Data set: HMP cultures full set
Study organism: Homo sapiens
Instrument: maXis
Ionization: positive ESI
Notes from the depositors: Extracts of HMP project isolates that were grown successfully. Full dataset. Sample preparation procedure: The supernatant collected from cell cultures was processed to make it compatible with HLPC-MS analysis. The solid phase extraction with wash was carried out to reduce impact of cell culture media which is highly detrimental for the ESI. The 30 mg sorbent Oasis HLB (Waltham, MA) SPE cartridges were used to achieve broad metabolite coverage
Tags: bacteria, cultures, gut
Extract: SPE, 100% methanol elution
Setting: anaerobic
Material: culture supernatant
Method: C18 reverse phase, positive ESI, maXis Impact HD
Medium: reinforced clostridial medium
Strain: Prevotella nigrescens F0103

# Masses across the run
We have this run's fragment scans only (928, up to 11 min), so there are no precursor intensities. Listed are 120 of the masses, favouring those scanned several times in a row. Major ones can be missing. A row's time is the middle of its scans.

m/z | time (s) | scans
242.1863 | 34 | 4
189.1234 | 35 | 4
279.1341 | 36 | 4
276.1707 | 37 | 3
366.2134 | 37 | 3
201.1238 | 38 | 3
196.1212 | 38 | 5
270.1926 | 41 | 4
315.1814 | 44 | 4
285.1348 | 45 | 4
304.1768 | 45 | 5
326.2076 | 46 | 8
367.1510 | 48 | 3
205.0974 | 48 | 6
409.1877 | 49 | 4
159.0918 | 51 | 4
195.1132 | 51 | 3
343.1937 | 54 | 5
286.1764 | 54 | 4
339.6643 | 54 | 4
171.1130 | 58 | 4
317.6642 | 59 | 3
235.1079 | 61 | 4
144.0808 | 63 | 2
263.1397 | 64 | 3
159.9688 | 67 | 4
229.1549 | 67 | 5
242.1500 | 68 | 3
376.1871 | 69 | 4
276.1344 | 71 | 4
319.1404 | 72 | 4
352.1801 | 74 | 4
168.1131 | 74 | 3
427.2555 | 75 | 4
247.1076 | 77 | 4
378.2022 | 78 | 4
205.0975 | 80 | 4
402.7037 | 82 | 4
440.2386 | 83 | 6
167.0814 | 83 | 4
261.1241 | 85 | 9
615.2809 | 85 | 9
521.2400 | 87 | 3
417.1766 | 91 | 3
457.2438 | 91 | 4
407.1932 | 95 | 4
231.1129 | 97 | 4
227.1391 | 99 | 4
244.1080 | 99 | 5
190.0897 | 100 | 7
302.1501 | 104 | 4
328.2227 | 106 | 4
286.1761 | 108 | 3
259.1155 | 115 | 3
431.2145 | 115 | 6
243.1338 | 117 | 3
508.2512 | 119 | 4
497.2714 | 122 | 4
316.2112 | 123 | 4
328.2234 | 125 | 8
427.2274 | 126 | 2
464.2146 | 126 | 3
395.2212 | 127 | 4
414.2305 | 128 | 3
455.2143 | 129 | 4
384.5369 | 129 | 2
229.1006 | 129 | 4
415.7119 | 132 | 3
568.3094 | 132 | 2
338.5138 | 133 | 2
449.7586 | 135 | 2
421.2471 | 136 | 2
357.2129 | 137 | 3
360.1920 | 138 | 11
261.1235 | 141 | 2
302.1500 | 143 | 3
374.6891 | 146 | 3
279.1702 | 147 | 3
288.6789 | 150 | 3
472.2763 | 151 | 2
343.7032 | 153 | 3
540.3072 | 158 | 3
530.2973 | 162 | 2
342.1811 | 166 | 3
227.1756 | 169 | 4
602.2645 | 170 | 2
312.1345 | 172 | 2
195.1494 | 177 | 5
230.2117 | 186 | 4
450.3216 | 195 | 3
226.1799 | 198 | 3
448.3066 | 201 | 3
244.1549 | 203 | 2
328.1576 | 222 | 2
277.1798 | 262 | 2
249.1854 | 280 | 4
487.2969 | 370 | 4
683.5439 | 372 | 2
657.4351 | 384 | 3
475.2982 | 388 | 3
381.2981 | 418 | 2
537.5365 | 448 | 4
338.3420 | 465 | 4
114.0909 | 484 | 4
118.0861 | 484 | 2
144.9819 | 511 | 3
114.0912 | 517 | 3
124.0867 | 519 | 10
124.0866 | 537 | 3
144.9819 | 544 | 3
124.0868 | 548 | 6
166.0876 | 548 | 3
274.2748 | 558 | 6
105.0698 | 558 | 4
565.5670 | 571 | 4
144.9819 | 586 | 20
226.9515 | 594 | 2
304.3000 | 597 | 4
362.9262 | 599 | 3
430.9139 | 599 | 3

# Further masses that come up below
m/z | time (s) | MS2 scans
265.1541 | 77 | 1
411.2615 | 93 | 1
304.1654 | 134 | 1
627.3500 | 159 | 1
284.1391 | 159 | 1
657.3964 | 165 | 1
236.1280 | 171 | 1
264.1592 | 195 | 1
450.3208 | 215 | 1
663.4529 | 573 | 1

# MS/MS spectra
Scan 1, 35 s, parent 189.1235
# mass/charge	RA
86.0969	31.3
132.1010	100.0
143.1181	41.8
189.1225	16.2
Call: Level 2: Gly-Leu | C8H16N2O3 | [M+H]+ | CC(C)CC(NC(=O)CN)C(=O)O Isomers are not excluded. Belongs to Organic acids and derivatives / Carboxylic acids and derivatives.
Fragment ions:
  189.1225 C8H17N2O3+ (precursor)
  143.1181 C7H15N2O+ loss of CH2O2
  132.1010 C6H14NO2+ loss of C2H3NO
  86.0969 C5H12N+ loss of C3H5NO3

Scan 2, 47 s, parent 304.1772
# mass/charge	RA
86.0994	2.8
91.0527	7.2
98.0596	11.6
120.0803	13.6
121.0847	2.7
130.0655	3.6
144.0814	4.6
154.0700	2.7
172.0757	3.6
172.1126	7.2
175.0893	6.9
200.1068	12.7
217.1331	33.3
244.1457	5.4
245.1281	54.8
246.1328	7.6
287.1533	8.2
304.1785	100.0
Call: [M+H]+ of C15H21N5O2; probably N=C(N)NCCCC1NC(=O)C(Cc2ccccc2)NC1=O or a near isomer. (p = 0.77). Class: Carboxylic acids and derivatives.
Fragment ions:
  304.1785 C15H22N5O2+ (precursor)
  245.1281 C14H17N2O2+ loss of CH5N3
  244.1457 C14H18N3O+ loss of CH4N2O
  217.1331 C13H17N2O+ loss of C2H5N3O
  200.1068 C13H14NO+ loss of C2H8N4O
  172.1126 C12H14N+ loss of C3H8N4O2
  172.0757 C11H10NO+ loss of C4H12N4O
  144.0814 C10H10N+ loss of C5H12N4O2
  130.0655 C9H8N+ loss of C6H14N4O2
  98.0596 C5H8NO+

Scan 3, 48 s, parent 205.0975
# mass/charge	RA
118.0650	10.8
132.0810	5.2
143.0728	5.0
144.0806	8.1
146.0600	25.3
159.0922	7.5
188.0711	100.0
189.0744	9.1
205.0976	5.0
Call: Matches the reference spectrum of Tryptophan. Formula C11H12N2O2, ion [M+H]+, structure O=C(O)C(N)Cc1c[nH]c2ccccc12. The isomer O=C(O)CNCc1c[nH]c2ccccc12 fits about as well. Belongs to Indoles and derivatives.
Fragment ions:
  205.0976 C11H13N2O2+ (precursor)
  188.0711 C11H10NO2+ loss of NH3
  159.0922 C10H11N2+ loss of CH2O2
  146.0600 C9H8NO+ loss of C2H5NO
  144.0806 C10H10N+ loss of CH3NO2
  132.0810 C9H10N+ loss of C2H3NO2
  118.0650 C8H8N+ loss of C3H5NO2

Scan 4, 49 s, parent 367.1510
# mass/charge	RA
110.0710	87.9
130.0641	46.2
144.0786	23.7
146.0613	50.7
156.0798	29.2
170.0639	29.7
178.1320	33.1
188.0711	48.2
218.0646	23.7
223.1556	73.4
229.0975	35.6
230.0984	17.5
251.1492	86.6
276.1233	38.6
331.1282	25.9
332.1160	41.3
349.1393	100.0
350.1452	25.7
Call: [M+H]+ of C17H22N2O7; a weak lead is 1-beta-D-Glucopyranosyl-L-tryptophan, NC(Cc1cn(C2OC(CO)C(O)C(O)C2O)c2ccccc12)C(=O)O or something close to it. (p = 0.67).
Fragment ions:
  349.1393 C17H21N2O6+ loss of H2O
  331.1282 C17H19N2O5+ loss of 2 H2O
  276.1233 C15H18NO4+ loss of C2H5NO3
  229.0975 C13H13N2O2+ loss of C4H10O5
  223.1556 C13H21NO2+•
  218.0646 C8H12NO6+ loss of C9H11NO
  188.0711 C11H10NO2+ loss of C6H13NO5
  156.0798 C11H10N+
  130.0641 C9H8N+
Structure candidates for C17H22N2O7 [M+H]+, most likely first:
  1-beta-D-Glucopyranosyl-L-tryptophan, NC(Cc1cn(C2OC(CO)C(O)C(O)C2O)c2ccccc12)C(=O)O 0.17
  Tryptophan 2-C-mannoside, NC(Cc1c(C2OC(CO)C(O)C(O)C2O)[nH]c2ccccc12)C(=O)O 0.04
  none of these 0.79

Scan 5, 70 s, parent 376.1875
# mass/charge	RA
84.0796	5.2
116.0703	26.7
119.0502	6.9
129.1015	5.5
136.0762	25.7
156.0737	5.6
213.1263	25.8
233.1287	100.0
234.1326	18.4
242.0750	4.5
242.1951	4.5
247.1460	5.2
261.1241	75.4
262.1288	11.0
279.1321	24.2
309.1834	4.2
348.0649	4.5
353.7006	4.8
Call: [M+H]+ of C19H25N3O5; probably Pro-Tyr-Pro, O=C(NC(Cc1ccc(O)cc1)C(=O)N1CCCC1C(=O)O)C1CCCN1 or a near isomer. (p = 0.71).
Fragment ions:
  279.1321 C14H19N2O4+ loss of C5H7NO
  261.1241 C14H17N2O3+ loss of C5H9NO2
  242.0750 C9H12N3O5+ loss of C10H14
  233.1287 C13H17N2O2+ loss of C6H9NO3
  213.1263 C15H17O+ loss of C4H9N3O4
  136.0762 C8H10NO+
  129.1015 C6H13N2O+
  119.0502 C8H7O+
  116.0703 C5H10NO2+
  84.0796 C5H10N+

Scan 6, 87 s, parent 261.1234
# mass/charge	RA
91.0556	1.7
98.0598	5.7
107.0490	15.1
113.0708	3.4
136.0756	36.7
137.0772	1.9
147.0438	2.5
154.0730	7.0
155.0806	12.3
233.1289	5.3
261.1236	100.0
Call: Formula C14H16N2O3, ion [M+H]+. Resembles cyclo(tyrosyl-prolyl) (O=C1C(Cc2ccc(O)cc2)N=C(O)C2CCCN12) but not peak for peak; possibly an isomer. Compound class: Carboxylic acids and derivatives.
Fragment ions:
  261.1236 C14H17N2O3+ (precursor)
  233.1289 C13H17N2O2+ loss of CO
  155.0806 C7H11N2O2+ loss of C7H6O
  154.0730 C7H10N2O2+•
  147.0438 C9H7O2+ loss of C5H10N2O
  136.0756 C8H10NO+ loss of C6H7NO2
  113.0708 C5H9N2O+ loss of C9H8O2
  107.0490 C7H7O+ loss of C7H10N2O2
  98.0598 C5H8NO+ loss of C9H9NO2

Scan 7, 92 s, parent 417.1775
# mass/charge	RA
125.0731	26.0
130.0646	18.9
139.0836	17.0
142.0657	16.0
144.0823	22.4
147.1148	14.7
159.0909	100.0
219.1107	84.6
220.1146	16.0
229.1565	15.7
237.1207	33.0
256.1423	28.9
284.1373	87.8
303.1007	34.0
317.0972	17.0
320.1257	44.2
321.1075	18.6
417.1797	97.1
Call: [M+H]+ of C20H24N4O6; a weak lead is O=C(O)CC(NC(=O)C(Cc1c[nH]c2ccccc12)NC(=O)C1CCCN1)C(=O)O or something close to it. A better scan would help confirm this. (p = 0.60).
Fragment ions:
  417.1797 C20H25N4O6+ (precursor)
  321.1075 C15H17N2O6+ loss of C5H8N2
  303.1007 C18H13N3O2+•
  284.1373 C16H18N3O2+ loss of C4H7NO4
  256.1423 C15H18N3O+ loss of C5H7NO5
  229.1565 C14H19N3+•
  159.0909 C10H11N2+
  142.0657 C10H8N+
  130.0646 C9H8N+

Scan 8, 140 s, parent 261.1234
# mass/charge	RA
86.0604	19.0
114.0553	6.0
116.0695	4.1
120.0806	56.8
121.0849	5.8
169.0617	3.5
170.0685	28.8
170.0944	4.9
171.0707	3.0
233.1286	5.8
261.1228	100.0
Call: C14H16N2O3, [M+H]+: cyclo(Phe-4-Hyp) or an isomer (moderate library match). c1cccc(CC2NC(=O)C3CC(O)CN3C2=O)c1. Class: Organic acids and derivatives / Carboxylic acids and derivatives.
Fragment ions:
  261.1228 C14H17N2O3+ (precursor)
  233.1286 C13H17N2O2+ loss of CO
  170.0685 C7H10N2O3+•
  114.0553 C5H8NO2+ loss of C9H9NO

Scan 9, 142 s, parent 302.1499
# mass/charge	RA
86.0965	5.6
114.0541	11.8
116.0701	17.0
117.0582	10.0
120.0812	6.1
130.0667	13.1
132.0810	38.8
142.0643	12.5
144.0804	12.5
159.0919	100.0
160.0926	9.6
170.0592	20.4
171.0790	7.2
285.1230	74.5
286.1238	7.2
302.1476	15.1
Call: Tentative: trp-pro (C16H19N3O3, [M+H]+), NC(Cc1c[nH]c2ccccc12)C(=O)N1CCCC1C(=O)O, or a close isomer. Belongs to Organic acids and derivatives > Carboxylic acids and derivatives.
Fragment ions:
  302.1476 C16H20N3O3+ (precursor)
  285.1230 C16H17N2O3+ loss of NH3
  170.0592 C11H8NO+ loss of C5H12N2O2
  159.0919 C10H11N2+ loss of C6H9NO3
  144.0804 C10H10N+ loss of C6H10N2O3
  132.0810 C9H10N+ loss of C7H10N2O3

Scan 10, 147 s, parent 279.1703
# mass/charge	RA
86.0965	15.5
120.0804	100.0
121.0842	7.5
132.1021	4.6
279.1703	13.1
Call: C15H22N2O3, seen as [M+H]+. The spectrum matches H-Phe-Leu-OH, C(C(C)C)C(NC(=O)C(N)Cc1ccccc1)C(=O)O (MSI level 2). Ambiguous: Phenylalanylisoleucine (CCC(C)C(NC(=O)C(N)Cc1ccccc1)C(=O)O) fits too. Compound class: Organic acids and derivatives > Carboxylic acids and derivatives.
Fragment ions:
  279.1703 C15H23N2O3+ (precursor)
  132.1021 C6H14NO2+ loss of C9H9NO
  86.0965 C5H12N+ loss of C10H11NO3

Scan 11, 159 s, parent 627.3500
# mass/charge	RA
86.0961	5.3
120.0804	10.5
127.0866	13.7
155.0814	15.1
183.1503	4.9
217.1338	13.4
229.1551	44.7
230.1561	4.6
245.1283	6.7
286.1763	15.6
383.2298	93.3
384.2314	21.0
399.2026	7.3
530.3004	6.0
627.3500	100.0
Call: [M+H]+ of C32H46N6O7; probably Isoleucine, L-prolyl-phenylalanyl-prolylglycyl-prolyl-, CCC(C)C(NC(=O)C1CCCN1C(=O)CNC(=O)C1CCCN1C(=O)C(Cc1ccccc1)NC(=O)C1CCCN1)C(=O)O or a near isomer. (p = 0.70). Class: Polypeptides.
Fragment ions:
  627.3500 C32H47N6O7+ (precursor)
  399.2026 C21H27N4O4+
  286.1763 C13H24N3O4+
  245.1283 C14H17N2O2+
  229.1551 C11H21N2O3+
  217.1338 C13H17N2O+
  183.1503 C10H19N2O+
  155.0814 C7H11N2O2+
  127.0866 C6H11N2O+
  86.0961 C5H12N+

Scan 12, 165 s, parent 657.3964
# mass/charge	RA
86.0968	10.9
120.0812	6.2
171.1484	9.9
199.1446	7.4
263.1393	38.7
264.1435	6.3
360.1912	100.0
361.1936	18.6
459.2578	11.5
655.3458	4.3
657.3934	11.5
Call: [M+H]+ of C34H52N6O7; probably CC(C)C(N)C(=O)NC(C(=O)NC(C(=O)N1CCCC1C(=O)N1CCCC1C(=O)NC(Cc1ccccc1)C(=O)O)C(C)C)C(C)C or a near isomer. (p = 0.70). Class: Polypeptides.
Fragment ions:
  657.3934 C34H53N6O7+ (precursor)
  360.1912 C19H26N3O4+
  263.1393 C14H19N2O3+
  199.1446 C10H19N2O2+
  171.1484 C9H19N2O+
  86.0968 C5H12N+

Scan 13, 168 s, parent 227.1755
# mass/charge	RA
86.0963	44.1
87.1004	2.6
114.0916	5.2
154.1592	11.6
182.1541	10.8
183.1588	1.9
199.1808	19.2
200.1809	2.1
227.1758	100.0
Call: [M+H]+ of C12H22N2O2; a weak lead is Cyclo(L-leucyl-leucyl), CC(C)CC1NC(=O)C(CC(C)C)NC1=O or something close to it. (p = 0.51). Class: Carboxylic acids and derivatives.
Fragment ions:
  227.1758 C12H23N2O2+ (precursor)
  199.1808 C11H23N2O+ loss of CO
  182.1541 C11H20NO+ loss of CH3NO
  154.1592 C10H20N+ loss of C2H3NO2
  114.0916 C6H12NO+ loss of C6H11NO
  86.0963 C5H12N+ loss of C7H11NO2

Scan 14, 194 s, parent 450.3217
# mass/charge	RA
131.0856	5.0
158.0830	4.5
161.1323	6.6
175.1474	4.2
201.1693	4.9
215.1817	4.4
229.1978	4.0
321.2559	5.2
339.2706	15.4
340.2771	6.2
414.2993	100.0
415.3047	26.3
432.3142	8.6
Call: Formula C26H43NO5, ion [M+H]+. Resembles Glycoursodeoxycholic acid (CC(CCC(=O)NCC(=O)O)C1CCC2C3C(O)CC4CC(O)CCC4(C)C3CCC12C) but not peak for peak; possibly an isomer. The isomer glycodeoxycholic acid (CC(CCC(=O)NCC(=O)O)C1CCC2C3CCC4CC(O)CCC4(C)C3CC(O)C12C) fits about as well. Class: Lipids and lipid-like molecules > Steroids and steroid derivatives.
Fragment ions:
  414.2993 C26H40NO3+ loss of 2 H2O
  321.2559 C24H33+
  175.1474 C13H19+
  161.1323 C12H17+

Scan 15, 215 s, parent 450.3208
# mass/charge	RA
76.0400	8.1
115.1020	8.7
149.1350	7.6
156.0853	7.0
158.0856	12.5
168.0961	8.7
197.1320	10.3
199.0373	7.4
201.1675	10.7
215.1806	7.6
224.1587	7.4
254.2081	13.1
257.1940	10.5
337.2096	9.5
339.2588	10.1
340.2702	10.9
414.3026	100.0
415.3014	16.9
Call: Tentatively glycodeoxycholic acid, CC(CCC(=O)NCC(=O)O)C1CCC2C3CCC4CC(O)CCC4(C)C3CC(O)C12C (C26H43NO5, [M+H]+). (p = 0.57). Class: Steroids and steroid derivatives.
Fragment ions:
  414.3026 C26H40NO3+ loss of 2 H2O
  215.1806 C16H23+
  199.0373 C12H7O3+
  197.1320 C15H17+
  76.0400 C2H6NO2+
Structure candidates for C26H43NO5 [M+H]+, most likely first:
  glycodeoxycholic acid, CC(CCC(=O)NCC(=O)O)C1CCC2C3CCC4CC(O)CCC4(C)C3CC(O)C12C 0.57
  Glycohyodeoxycholic acid, CC(CCC(=O)NCC(=O)O)C1CCC2C3CC(O)C4CC(O)CCC4(C)C3CCC12C 0.04
  none of these 0.39

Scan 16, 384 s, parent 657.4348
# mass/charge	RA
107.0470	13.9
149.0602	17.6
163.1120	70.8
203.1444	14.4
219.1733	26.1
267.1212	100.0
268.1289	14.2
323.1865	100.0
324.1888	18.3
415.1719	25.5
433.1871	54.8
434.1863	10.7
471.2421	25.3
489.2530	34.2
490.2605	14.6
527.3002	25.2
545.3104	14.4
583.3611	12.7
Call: Tentatively CC(C)(C)c1cc(CCC(=O)OCC(CO)(CO)COC(=O)CCc2cc(C(C)(C)C)c(O)c(C(C)(C)C)c2)cc(C(C)(C)C)c1O (C39H60O8, [M+H]+). (p = 0.62). Class: Benzene and substituted derivatives.
Fragment ions:
  583.3611 C35H51O7+ loss of C4H10O
  545.3104 C31H45O8+ loss of C8H16
  527.3002 C31H43O7+ loss of C8H18O
  433.1871 C23H29O8+
  415.1719 C23H27O7+
  323.1865 C18H27O5+
  268.1289 C14H20O5+•
  267.1212 C14H19O5+
  219.1733 C15H23O+
  163.1120 C11H15O+
  149.0602 C9H9O2+
Structure candidates for C39H60O8 [M+H]+, most likely first:
  CC(C)(C)c1cc(CCC(=O)OCC(CO)(CO)COC(=O)CCc2cc(C(C)(C)C)c(O)c(C(C)(C)C)c2)cc(C(C)(C)C)c1O 0.62
  CC(C)(C)c1cc(CCC(=O)OCC(C)(COC(=O)CCc2cc(C(C)(C)C)c(O)c(C(C)(C)C)c2)C(O)O)cc(C(C)(C)C)c1O 0.07
  none of these 0.31

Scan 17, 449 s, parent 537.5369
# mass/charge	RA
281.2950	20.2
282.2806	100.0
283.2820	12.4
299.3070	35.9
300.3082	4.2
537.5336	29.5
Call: [M+H]+ of C34H68N2O2; a weak lead is N-[2-(hexadecanoylamino)ethyl]hexadecanamide, CCCCCCCCCCCCCCCC(=O)NCCNC(=O)CCCCCCCCCCCCCCC or something close to it. (p = 0.67). Class: Fatty Acyls.
Fragment ions:
  537.5336 C34H69N2O2+ (precursor)
  299.3070 C18H39N2O+
  282.2806 C18H36NO+
  281.2950 C18H37N2+

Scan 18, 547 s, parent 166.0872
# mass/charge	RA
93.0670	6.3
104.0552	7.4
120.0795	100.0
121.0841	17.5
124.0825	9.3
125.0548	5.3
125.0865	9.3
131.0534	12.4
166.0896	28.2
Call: Tentatively Phenylalanine, NC(Cc1ccccc1)C(=O)O (C9H11NO2, [M+H]+). A better scan would help confirm this. (p = 0.53).
Structure candidates for C9H11NO2 [M+H]+, most likely first:
  Phenylalanine, NC(Cc1ccccc1)C(=O)O 0.53
  none of these 0.47

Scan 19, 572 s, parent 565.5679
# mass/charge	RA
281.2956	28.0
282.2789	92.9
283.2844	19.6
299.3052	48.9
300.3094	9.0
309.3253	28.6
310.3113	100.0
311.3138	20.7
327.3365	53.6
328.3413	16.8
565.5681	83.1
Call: [M+H]+ of C36H72N2O2; probably N-[2-(hexadecanoylamino)ethyl]octadecanamide, CCCCCCCCCCCCCCCCCC(=O)NCCNC(=O)CCCCCCCCCCCCCCC or a near isomer. (p = 0.73). Class: Fatty Acyls.
Fragment ions:
  565.5681 C36H73N2O2+ (precursor)
  327.3365 C20H43N2O+
  310.3113 C20H40NO+
  309.3253 C20H41N2+
  299.3052 C18H39N2O+
  282.2789 C18H36NO+
  281.2956 C18H37N2+

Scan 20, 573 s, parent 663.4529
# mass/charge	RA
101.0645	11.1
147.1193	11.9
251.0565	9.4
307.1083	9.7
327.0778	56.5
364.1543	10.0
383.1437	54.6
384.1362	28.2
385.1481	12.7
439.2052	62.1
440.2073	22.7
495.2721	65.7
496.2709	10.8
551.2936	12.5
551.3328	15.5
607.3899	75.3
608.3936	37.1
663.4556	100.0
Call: Tentatively Tris(2,4-di-tert-butylphenyl)phosphate, CC(C)(C)c1ccc(OP(=O)(Oc2ccc(C(C)(C)C)cc2C(C)(C)C)Oc2ccc(C(C)(C)C)cc2C(C)(C)C)c(C(C)(C)C)c1 (C42H63O4P, [M+H]+). A better scan would help confirm this. (p = 0.59).
Fragment ions:
  663.4556 C42H64O4P+ (precursor)
  607.3899 C38H56O4P+ loss of C4H8
  496.2709 C30H41O4P+•
  439.2052 C26H32O4P+
  307.1083 C16H20O4P+
Structure candidates for C42H63O4P [M+H]+, most likely first:
  Tris(2,4-di-tert-butylphenyl)phosphate, CC(C)(C)c1ccc(OP(=O)(Oc2ccc(C(C)(C)C)cc2C(C)(C)C)Oc2ccc(C(C)(C)C)cc2C(C)(C)C)c(C(C)(C)C)c1 0.59
  tris(2,6-ditert-butylphenyl) phosphate, CC(C)(C)c1cccc(C(C)(C)C)c1OP(=O)(Oc1c(C(C)(C)C)cccc1C(C)(C)C)Oc1c(C(C)(C)C)cccc1C(C)(C)C 0.04
  none of these 0.37

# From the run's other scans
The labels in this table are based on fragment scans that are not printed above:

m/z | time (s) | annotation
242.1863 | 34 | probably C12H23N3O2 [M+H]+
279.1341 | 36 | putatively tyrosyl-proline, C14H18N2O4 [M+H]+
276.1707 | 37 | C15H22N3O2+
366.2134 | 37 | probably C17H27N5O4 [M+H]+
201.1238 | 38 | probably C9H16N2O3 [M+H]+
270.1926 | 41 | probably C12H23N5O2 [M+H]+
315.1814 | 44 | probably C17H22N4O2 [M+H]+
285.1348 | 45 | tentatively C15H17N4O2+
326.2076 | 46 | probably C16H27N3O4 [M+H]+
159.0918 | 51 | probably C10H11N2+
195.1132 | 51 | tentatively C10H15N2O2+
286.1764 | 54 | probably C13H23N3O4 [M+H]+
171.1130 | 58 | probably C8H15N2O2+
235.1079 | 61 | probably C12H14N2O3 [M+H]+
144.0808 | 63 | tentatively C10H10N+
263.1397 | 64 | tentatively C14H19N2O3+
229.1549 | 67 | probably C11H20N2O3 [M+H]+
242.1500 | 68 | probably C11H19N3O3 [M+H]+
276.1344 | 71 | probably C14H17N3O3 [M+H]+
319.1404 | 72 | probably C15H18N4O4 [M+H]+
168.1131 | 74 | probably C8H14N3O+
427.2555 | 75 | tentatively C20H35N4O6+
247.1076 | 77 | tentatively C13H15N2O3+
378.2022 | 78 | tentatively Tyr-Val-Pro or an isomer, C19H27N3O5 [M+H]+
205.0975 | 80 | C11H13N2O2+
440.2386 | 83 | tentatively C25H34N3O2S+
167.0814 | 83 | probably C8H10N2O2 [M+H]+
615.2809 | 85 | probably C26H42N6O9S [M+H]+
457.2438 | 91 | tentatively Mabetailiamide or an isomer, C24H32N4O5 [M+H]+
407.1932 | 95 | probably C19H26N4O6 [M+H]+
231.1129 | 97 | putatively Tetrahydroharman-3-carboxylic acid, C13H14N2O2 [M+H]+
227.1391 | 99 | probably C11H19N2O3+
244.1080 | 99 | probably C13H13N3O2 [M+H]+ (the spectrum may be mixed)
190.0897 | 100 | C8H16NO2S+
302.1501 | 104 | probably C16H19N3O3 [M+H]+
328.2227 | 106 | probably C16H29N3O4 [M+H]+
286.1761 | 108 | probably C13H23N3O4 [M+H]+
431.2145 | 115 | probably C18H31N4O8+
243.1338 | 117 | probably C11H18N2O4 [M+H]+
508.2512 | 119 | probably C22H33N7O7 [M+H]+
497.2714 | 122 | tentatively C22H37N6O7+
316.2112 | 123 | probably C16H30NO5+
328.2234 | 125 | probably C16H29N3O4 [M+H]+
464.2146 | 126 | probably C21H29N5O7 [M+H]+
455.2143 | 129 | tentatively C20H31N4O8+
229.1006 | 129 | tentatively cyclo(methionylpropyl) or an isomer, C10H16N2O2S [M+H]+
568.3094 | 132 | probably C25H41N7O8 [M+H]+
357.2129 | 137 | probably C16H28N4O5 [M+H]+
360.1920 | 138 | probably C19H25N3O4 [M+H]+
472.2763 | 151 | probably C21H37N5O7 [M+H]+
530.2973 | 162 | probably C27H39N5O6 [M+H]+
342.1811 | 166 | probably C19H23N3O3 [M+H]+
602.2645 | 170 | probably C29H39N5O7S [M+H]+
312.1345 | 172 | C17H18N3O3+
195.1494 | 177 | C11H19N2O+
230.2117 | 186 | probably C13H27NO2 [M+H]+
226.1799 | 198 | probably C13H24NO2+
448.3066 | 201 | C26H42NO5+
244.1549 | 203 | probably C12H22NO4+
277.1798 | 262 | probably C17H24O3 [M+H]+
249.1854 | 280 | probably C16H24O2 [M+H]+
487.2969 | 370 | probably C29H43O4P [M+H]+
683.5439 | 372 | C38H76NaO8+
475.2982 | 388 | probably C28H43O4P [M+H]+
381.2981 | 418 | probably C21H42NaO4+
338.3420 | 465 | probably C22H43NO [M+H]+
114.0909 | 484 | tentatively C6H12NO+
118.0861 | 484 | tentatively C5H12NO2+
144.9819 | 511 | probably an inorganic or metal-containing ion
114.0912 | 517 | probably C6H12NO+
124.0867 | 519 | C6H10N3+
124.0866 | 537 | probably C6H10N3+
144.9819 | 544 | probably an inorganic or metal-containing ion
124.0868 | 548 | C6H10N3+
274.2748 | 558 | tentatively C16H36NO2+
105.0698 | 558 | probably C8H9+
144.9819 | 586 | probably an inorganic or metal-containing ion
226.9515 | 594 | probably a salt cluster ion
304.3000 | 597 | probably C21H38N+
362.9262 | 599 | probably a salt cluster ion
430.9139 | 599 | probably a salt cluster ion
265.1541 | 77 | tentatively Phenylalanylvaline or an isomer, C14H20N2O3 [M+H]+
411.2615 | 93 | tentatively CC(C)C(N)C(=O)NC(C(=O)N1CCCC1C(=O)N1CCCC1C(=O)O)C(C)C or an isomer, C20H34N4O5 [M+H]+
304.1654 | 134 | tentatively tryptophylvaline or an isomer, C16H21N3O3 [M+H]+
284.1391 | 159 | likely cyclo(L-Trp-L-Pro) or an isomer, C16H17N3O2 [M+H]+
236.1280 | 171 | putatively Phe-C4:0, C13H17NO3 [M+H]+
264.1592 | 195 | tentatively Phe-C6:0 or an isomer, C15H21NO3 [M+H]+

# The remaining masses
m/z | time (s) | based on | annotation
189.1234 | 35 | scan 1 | putatively Gly-Leu or an isomer, C8H16N2O3 [M+H]+
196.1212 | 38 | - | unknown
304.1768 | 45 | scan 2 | likely N=C(N)NCCCC1NC(=O)C(Cc2ccccc2)NC1=O or an isomer, C15H21N5O2 [M+H]+
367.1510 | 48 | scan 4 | tentatively 1-beta-D-Glucopyranosyl-L-tryptophan or an isomer, C17H22N2O7 [M+H]+
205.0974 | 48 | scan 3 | putatively Tryptophan or an isomer, C11H12N2O2 [M+H]+
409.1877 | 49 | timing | probably [2M+H]+ of the molecule that gives 205.0974 (putatively Tryptophan or an isomer)
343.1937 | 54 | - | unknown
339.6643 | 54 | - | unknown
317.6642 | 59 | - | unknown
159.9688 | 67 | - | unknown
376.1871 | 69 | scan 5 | likely Pro-Tyr-Pro or an isomer, C19H25N3O5 [M+H]+
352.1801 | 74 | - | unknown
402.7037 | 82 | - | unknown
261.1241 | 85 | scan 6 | tentatively cyclo(tyrosyl-prolyl) or an isomer, C14H16N2O3 [M+H]+
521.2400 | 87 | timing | probably [2M+H]+ of the molecule that gives 261.1241 (tentatively cyclo(tyrosyl-prolyl) or an isomer)
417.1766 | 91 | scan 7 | tentatively O=C(O)CC(NC(=O)C(Cc1c[nH]c2ccccc12)NC(=O)C1CCCN1)C(=O)O or an isomer, C20H24N4O6 [M+H]+
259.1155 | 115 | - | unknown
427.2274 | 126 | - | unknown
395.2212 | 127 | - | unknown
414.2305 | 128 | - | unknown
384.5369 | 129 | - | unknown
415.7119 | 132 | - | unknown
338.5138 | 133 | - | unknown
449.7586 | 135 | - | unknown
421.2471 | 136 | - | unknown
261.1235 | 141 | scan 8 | tentatively cyclo(Phe-4-Hyp) or an isomer, C14H16N2O3 [M+H]+
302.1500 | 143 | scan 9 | tentatively trp-pro or an isomer, C16H19N3O3 [M+H]+
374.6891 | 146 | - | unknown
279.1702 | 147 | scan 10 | putatively H-Phe-Leu-OH or an isomer, C15H22N2O3 [M+H]+
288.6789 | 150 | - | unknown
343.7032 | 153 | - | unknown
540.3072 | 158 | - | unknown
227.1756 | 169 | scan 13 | tentatively Cyclo(L-leucyl-leucyl) or an isomer, C12H22N2O2 [M+H]+
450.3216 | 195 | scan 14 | tentatively Glycoursodeoxycholic acid or an isomer, C26H43NO5 [M+H]+
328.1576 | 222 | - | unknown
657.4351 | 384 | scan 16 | tentatively CC(C)(C)c1cc(CCC(=O)OCC(CO)(CO)COC(=O)CCc2cc(C(C)(C)C)c(O)c(C(C)(C)C)c2)cc(C(C)(C)C)c1O, C39H60O8 [M+H]+, usually a lab contaminant
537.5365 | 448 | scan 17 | tentatively N-[2-(hexadecanoylamino)ethyl]hexadecanamide or an isomer, C34H68N2O2 [M+H]+, usually a lab contaminant
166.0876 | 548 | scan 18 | tentatively Phenylalanine, C9H11NO2 [M+H]+
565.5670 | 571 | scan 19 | likely N-[2-(hexadecanoylamino)ethyl]octadecanamide or an isomer, C36H72N2O2 [M+H]+, usually a lab contaminant
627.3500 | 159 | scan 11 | likely Isoleucine, L-prolyl-phenylalanyl-prolylglycyl-prolyl- or an isomer, C32H46N6O7 [M+H]+
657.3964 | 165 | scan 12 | likely CC(C)C(N)C(=O)NC(C(=O)NC(C(=O)N1CCCC1C(=O)N1CCCC1C(=O)NC(Cc1ccccc1)C(=O)O)C(C)C)C(C)C or an isomer, C34H52N6O7 [M+H]+
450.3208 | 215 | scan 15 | tentatively glycodeoxycholic acid, C26H43NO5 [M+H]+
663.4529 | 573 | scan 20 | tentatively Tris(2,4-di-tert-butylphenyl)phosphate, C42H63O4P [M+H]+, usually a lab contaminant

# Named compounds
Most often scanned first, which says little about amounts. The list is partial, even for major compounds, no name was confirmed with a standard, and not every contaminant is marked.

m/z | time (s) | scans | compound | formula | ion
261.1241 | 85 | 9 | tentatively cyclo(tyrosyl-prolyl) or an isomer | C14H16N2O3 | [M+H]+
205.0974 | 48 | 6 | putatively Tryptophan or an isomer | C11H12N2O2 | [M+H]+
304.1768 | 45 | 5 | likely N=C(N)NCCCC1NC(=O)C(Cc2ccccc2)NC1=O or an isomer | C15H21N5O2 | [M+H]+
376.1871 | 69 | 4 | likely Pro-Tyr-Pro or an isomer | C19H25N3O5 | [M+H]+
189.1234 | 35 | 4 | putatively Gly-Leu or an isomer | C8H16N2O3 | [M+H]+
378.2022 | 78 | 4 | tentatively Tyr-Val-Pro or an isomer | C19H27N3O5 | [M+H]+
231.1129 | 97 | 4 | putatively Tetrahydroharman-3-carboxylic acid | C13H14N2O2 | [M+H]+
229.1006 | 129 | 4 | tentatively cyclo(methionylpropyl) or an isomer | C10H16N2O2S | [M+H]+
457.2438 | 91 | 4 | tentatively Mabetailiamide or an isomer | C24H32N4O5 | [M+H]+
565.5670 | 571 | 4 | likely N-[2-(hexadecanoylamino)ethyl]octadecanamide or an isomer, usually a lab contaminant | C36H72N2O2 | [M+H]+
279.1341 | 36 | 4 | putatively tyrosyl-proline | C14H18N2O4 | [M+H]+
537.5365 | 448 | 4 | tentatively N-[2-(hexadecanoylamino)ethyl]hexadecanamide or an isomer, usually a lab contaminant | C34H68N2O2 | [M+H]+
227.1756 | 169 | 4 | tentatively Cyclo(L-leucyl-leucyl) or an isomer | C12H22N2O2 | [M+H]+
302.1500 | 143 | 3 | tentatively trp-pro or an isomer | C16H19N3O3 | [M+H]+
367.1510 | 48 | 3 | tentatively 1-beta-D-Glucopyranosyl-L-tryptophan or an isomer | C17H22N2O7 | [M+H]+
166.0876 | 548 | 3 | tentatively Phenylalanine | C9H11NO2 | [M+H]+
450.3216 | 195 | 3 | tentatively Glycoursodeoxycholic acid or an isomer | C26H43NO5 | [M+H]+
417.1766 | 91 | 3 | tentatively O=C(O)CC(NC(=O)C(Cc1c[nH]c2ccccc12)NC(=O)C1CCCN1)C(=O)O or an isomer | C20H24N4O6 | [M+H]+
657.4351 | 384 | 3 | tentatively CC(C)(C)c1cc(CCC(=O)OCC(CO)(CO)COC(=O)CCc2cc(C(C)(C)C)c(O)c(C(C)(C)C)c2)cc(C(C)(C)C)c1O, usually a lab contaminant | C39H60O8 | [M+H]+
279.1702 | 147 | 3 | putatively H-Phe-Leu-OH or an isomer | C15H22N2O3 | [M+H]+
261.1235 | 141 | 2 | tentatively cyclo(Phe-4-Hyp) or an isomer | C14H16N2O3 | [M+H]+
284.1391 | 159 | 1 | likely cyclo(L-Trp-L-Pro) or an isomer | C16H17N3O2 | [M+H]+
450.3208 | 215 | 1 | tentatively glycodeoxycholic acid | C26H43NO5 | [M+H]+
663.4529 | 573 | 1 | tentatively Tris(2,4-di-tert-butylphenyl)phosphate, usually a lab contaminant | C42H63O4P | [M+H]+
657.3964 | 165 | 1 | likely CC(C)C(N)C(=O)NC(C(=O)NC(C(=O)N1CCCC1C(=O)N1CCCC1C(=O)NC(Cc1ccccc1)C(=O)O)C(C)C)C(C)C or an isomer | C34H52N6O7 | [M+H]+
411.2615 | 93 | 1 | tentatively CC(C)C(N)C(=O)NC(C(=O)N1CCCC1C(=O)N1CCCC1C(=O)O)C(C)C or an isomer | C20H34N4O5 | [M+H]+
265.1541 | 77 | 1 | tentatively Phenylalanylvaline or an isomer | C14H20N2O3 | [M+H]+
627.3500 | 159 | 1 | likely Isoleucine, L-prolyl-phenylalanyl-prolylglycyl-prolyl- or an isomer | C32H46N6O7 | [M+H]+
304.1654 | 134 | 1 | tentatively tryptophylvaline or an isomer | C16H21N3O3 | [M+H]+
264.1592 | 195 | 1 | tentatively Phe-C6:0 or an isomer | C15H21NO3 | [M+H]+
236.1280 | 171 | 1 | putatively Phe-C4:0 | C13H17NO3 | [M+H]+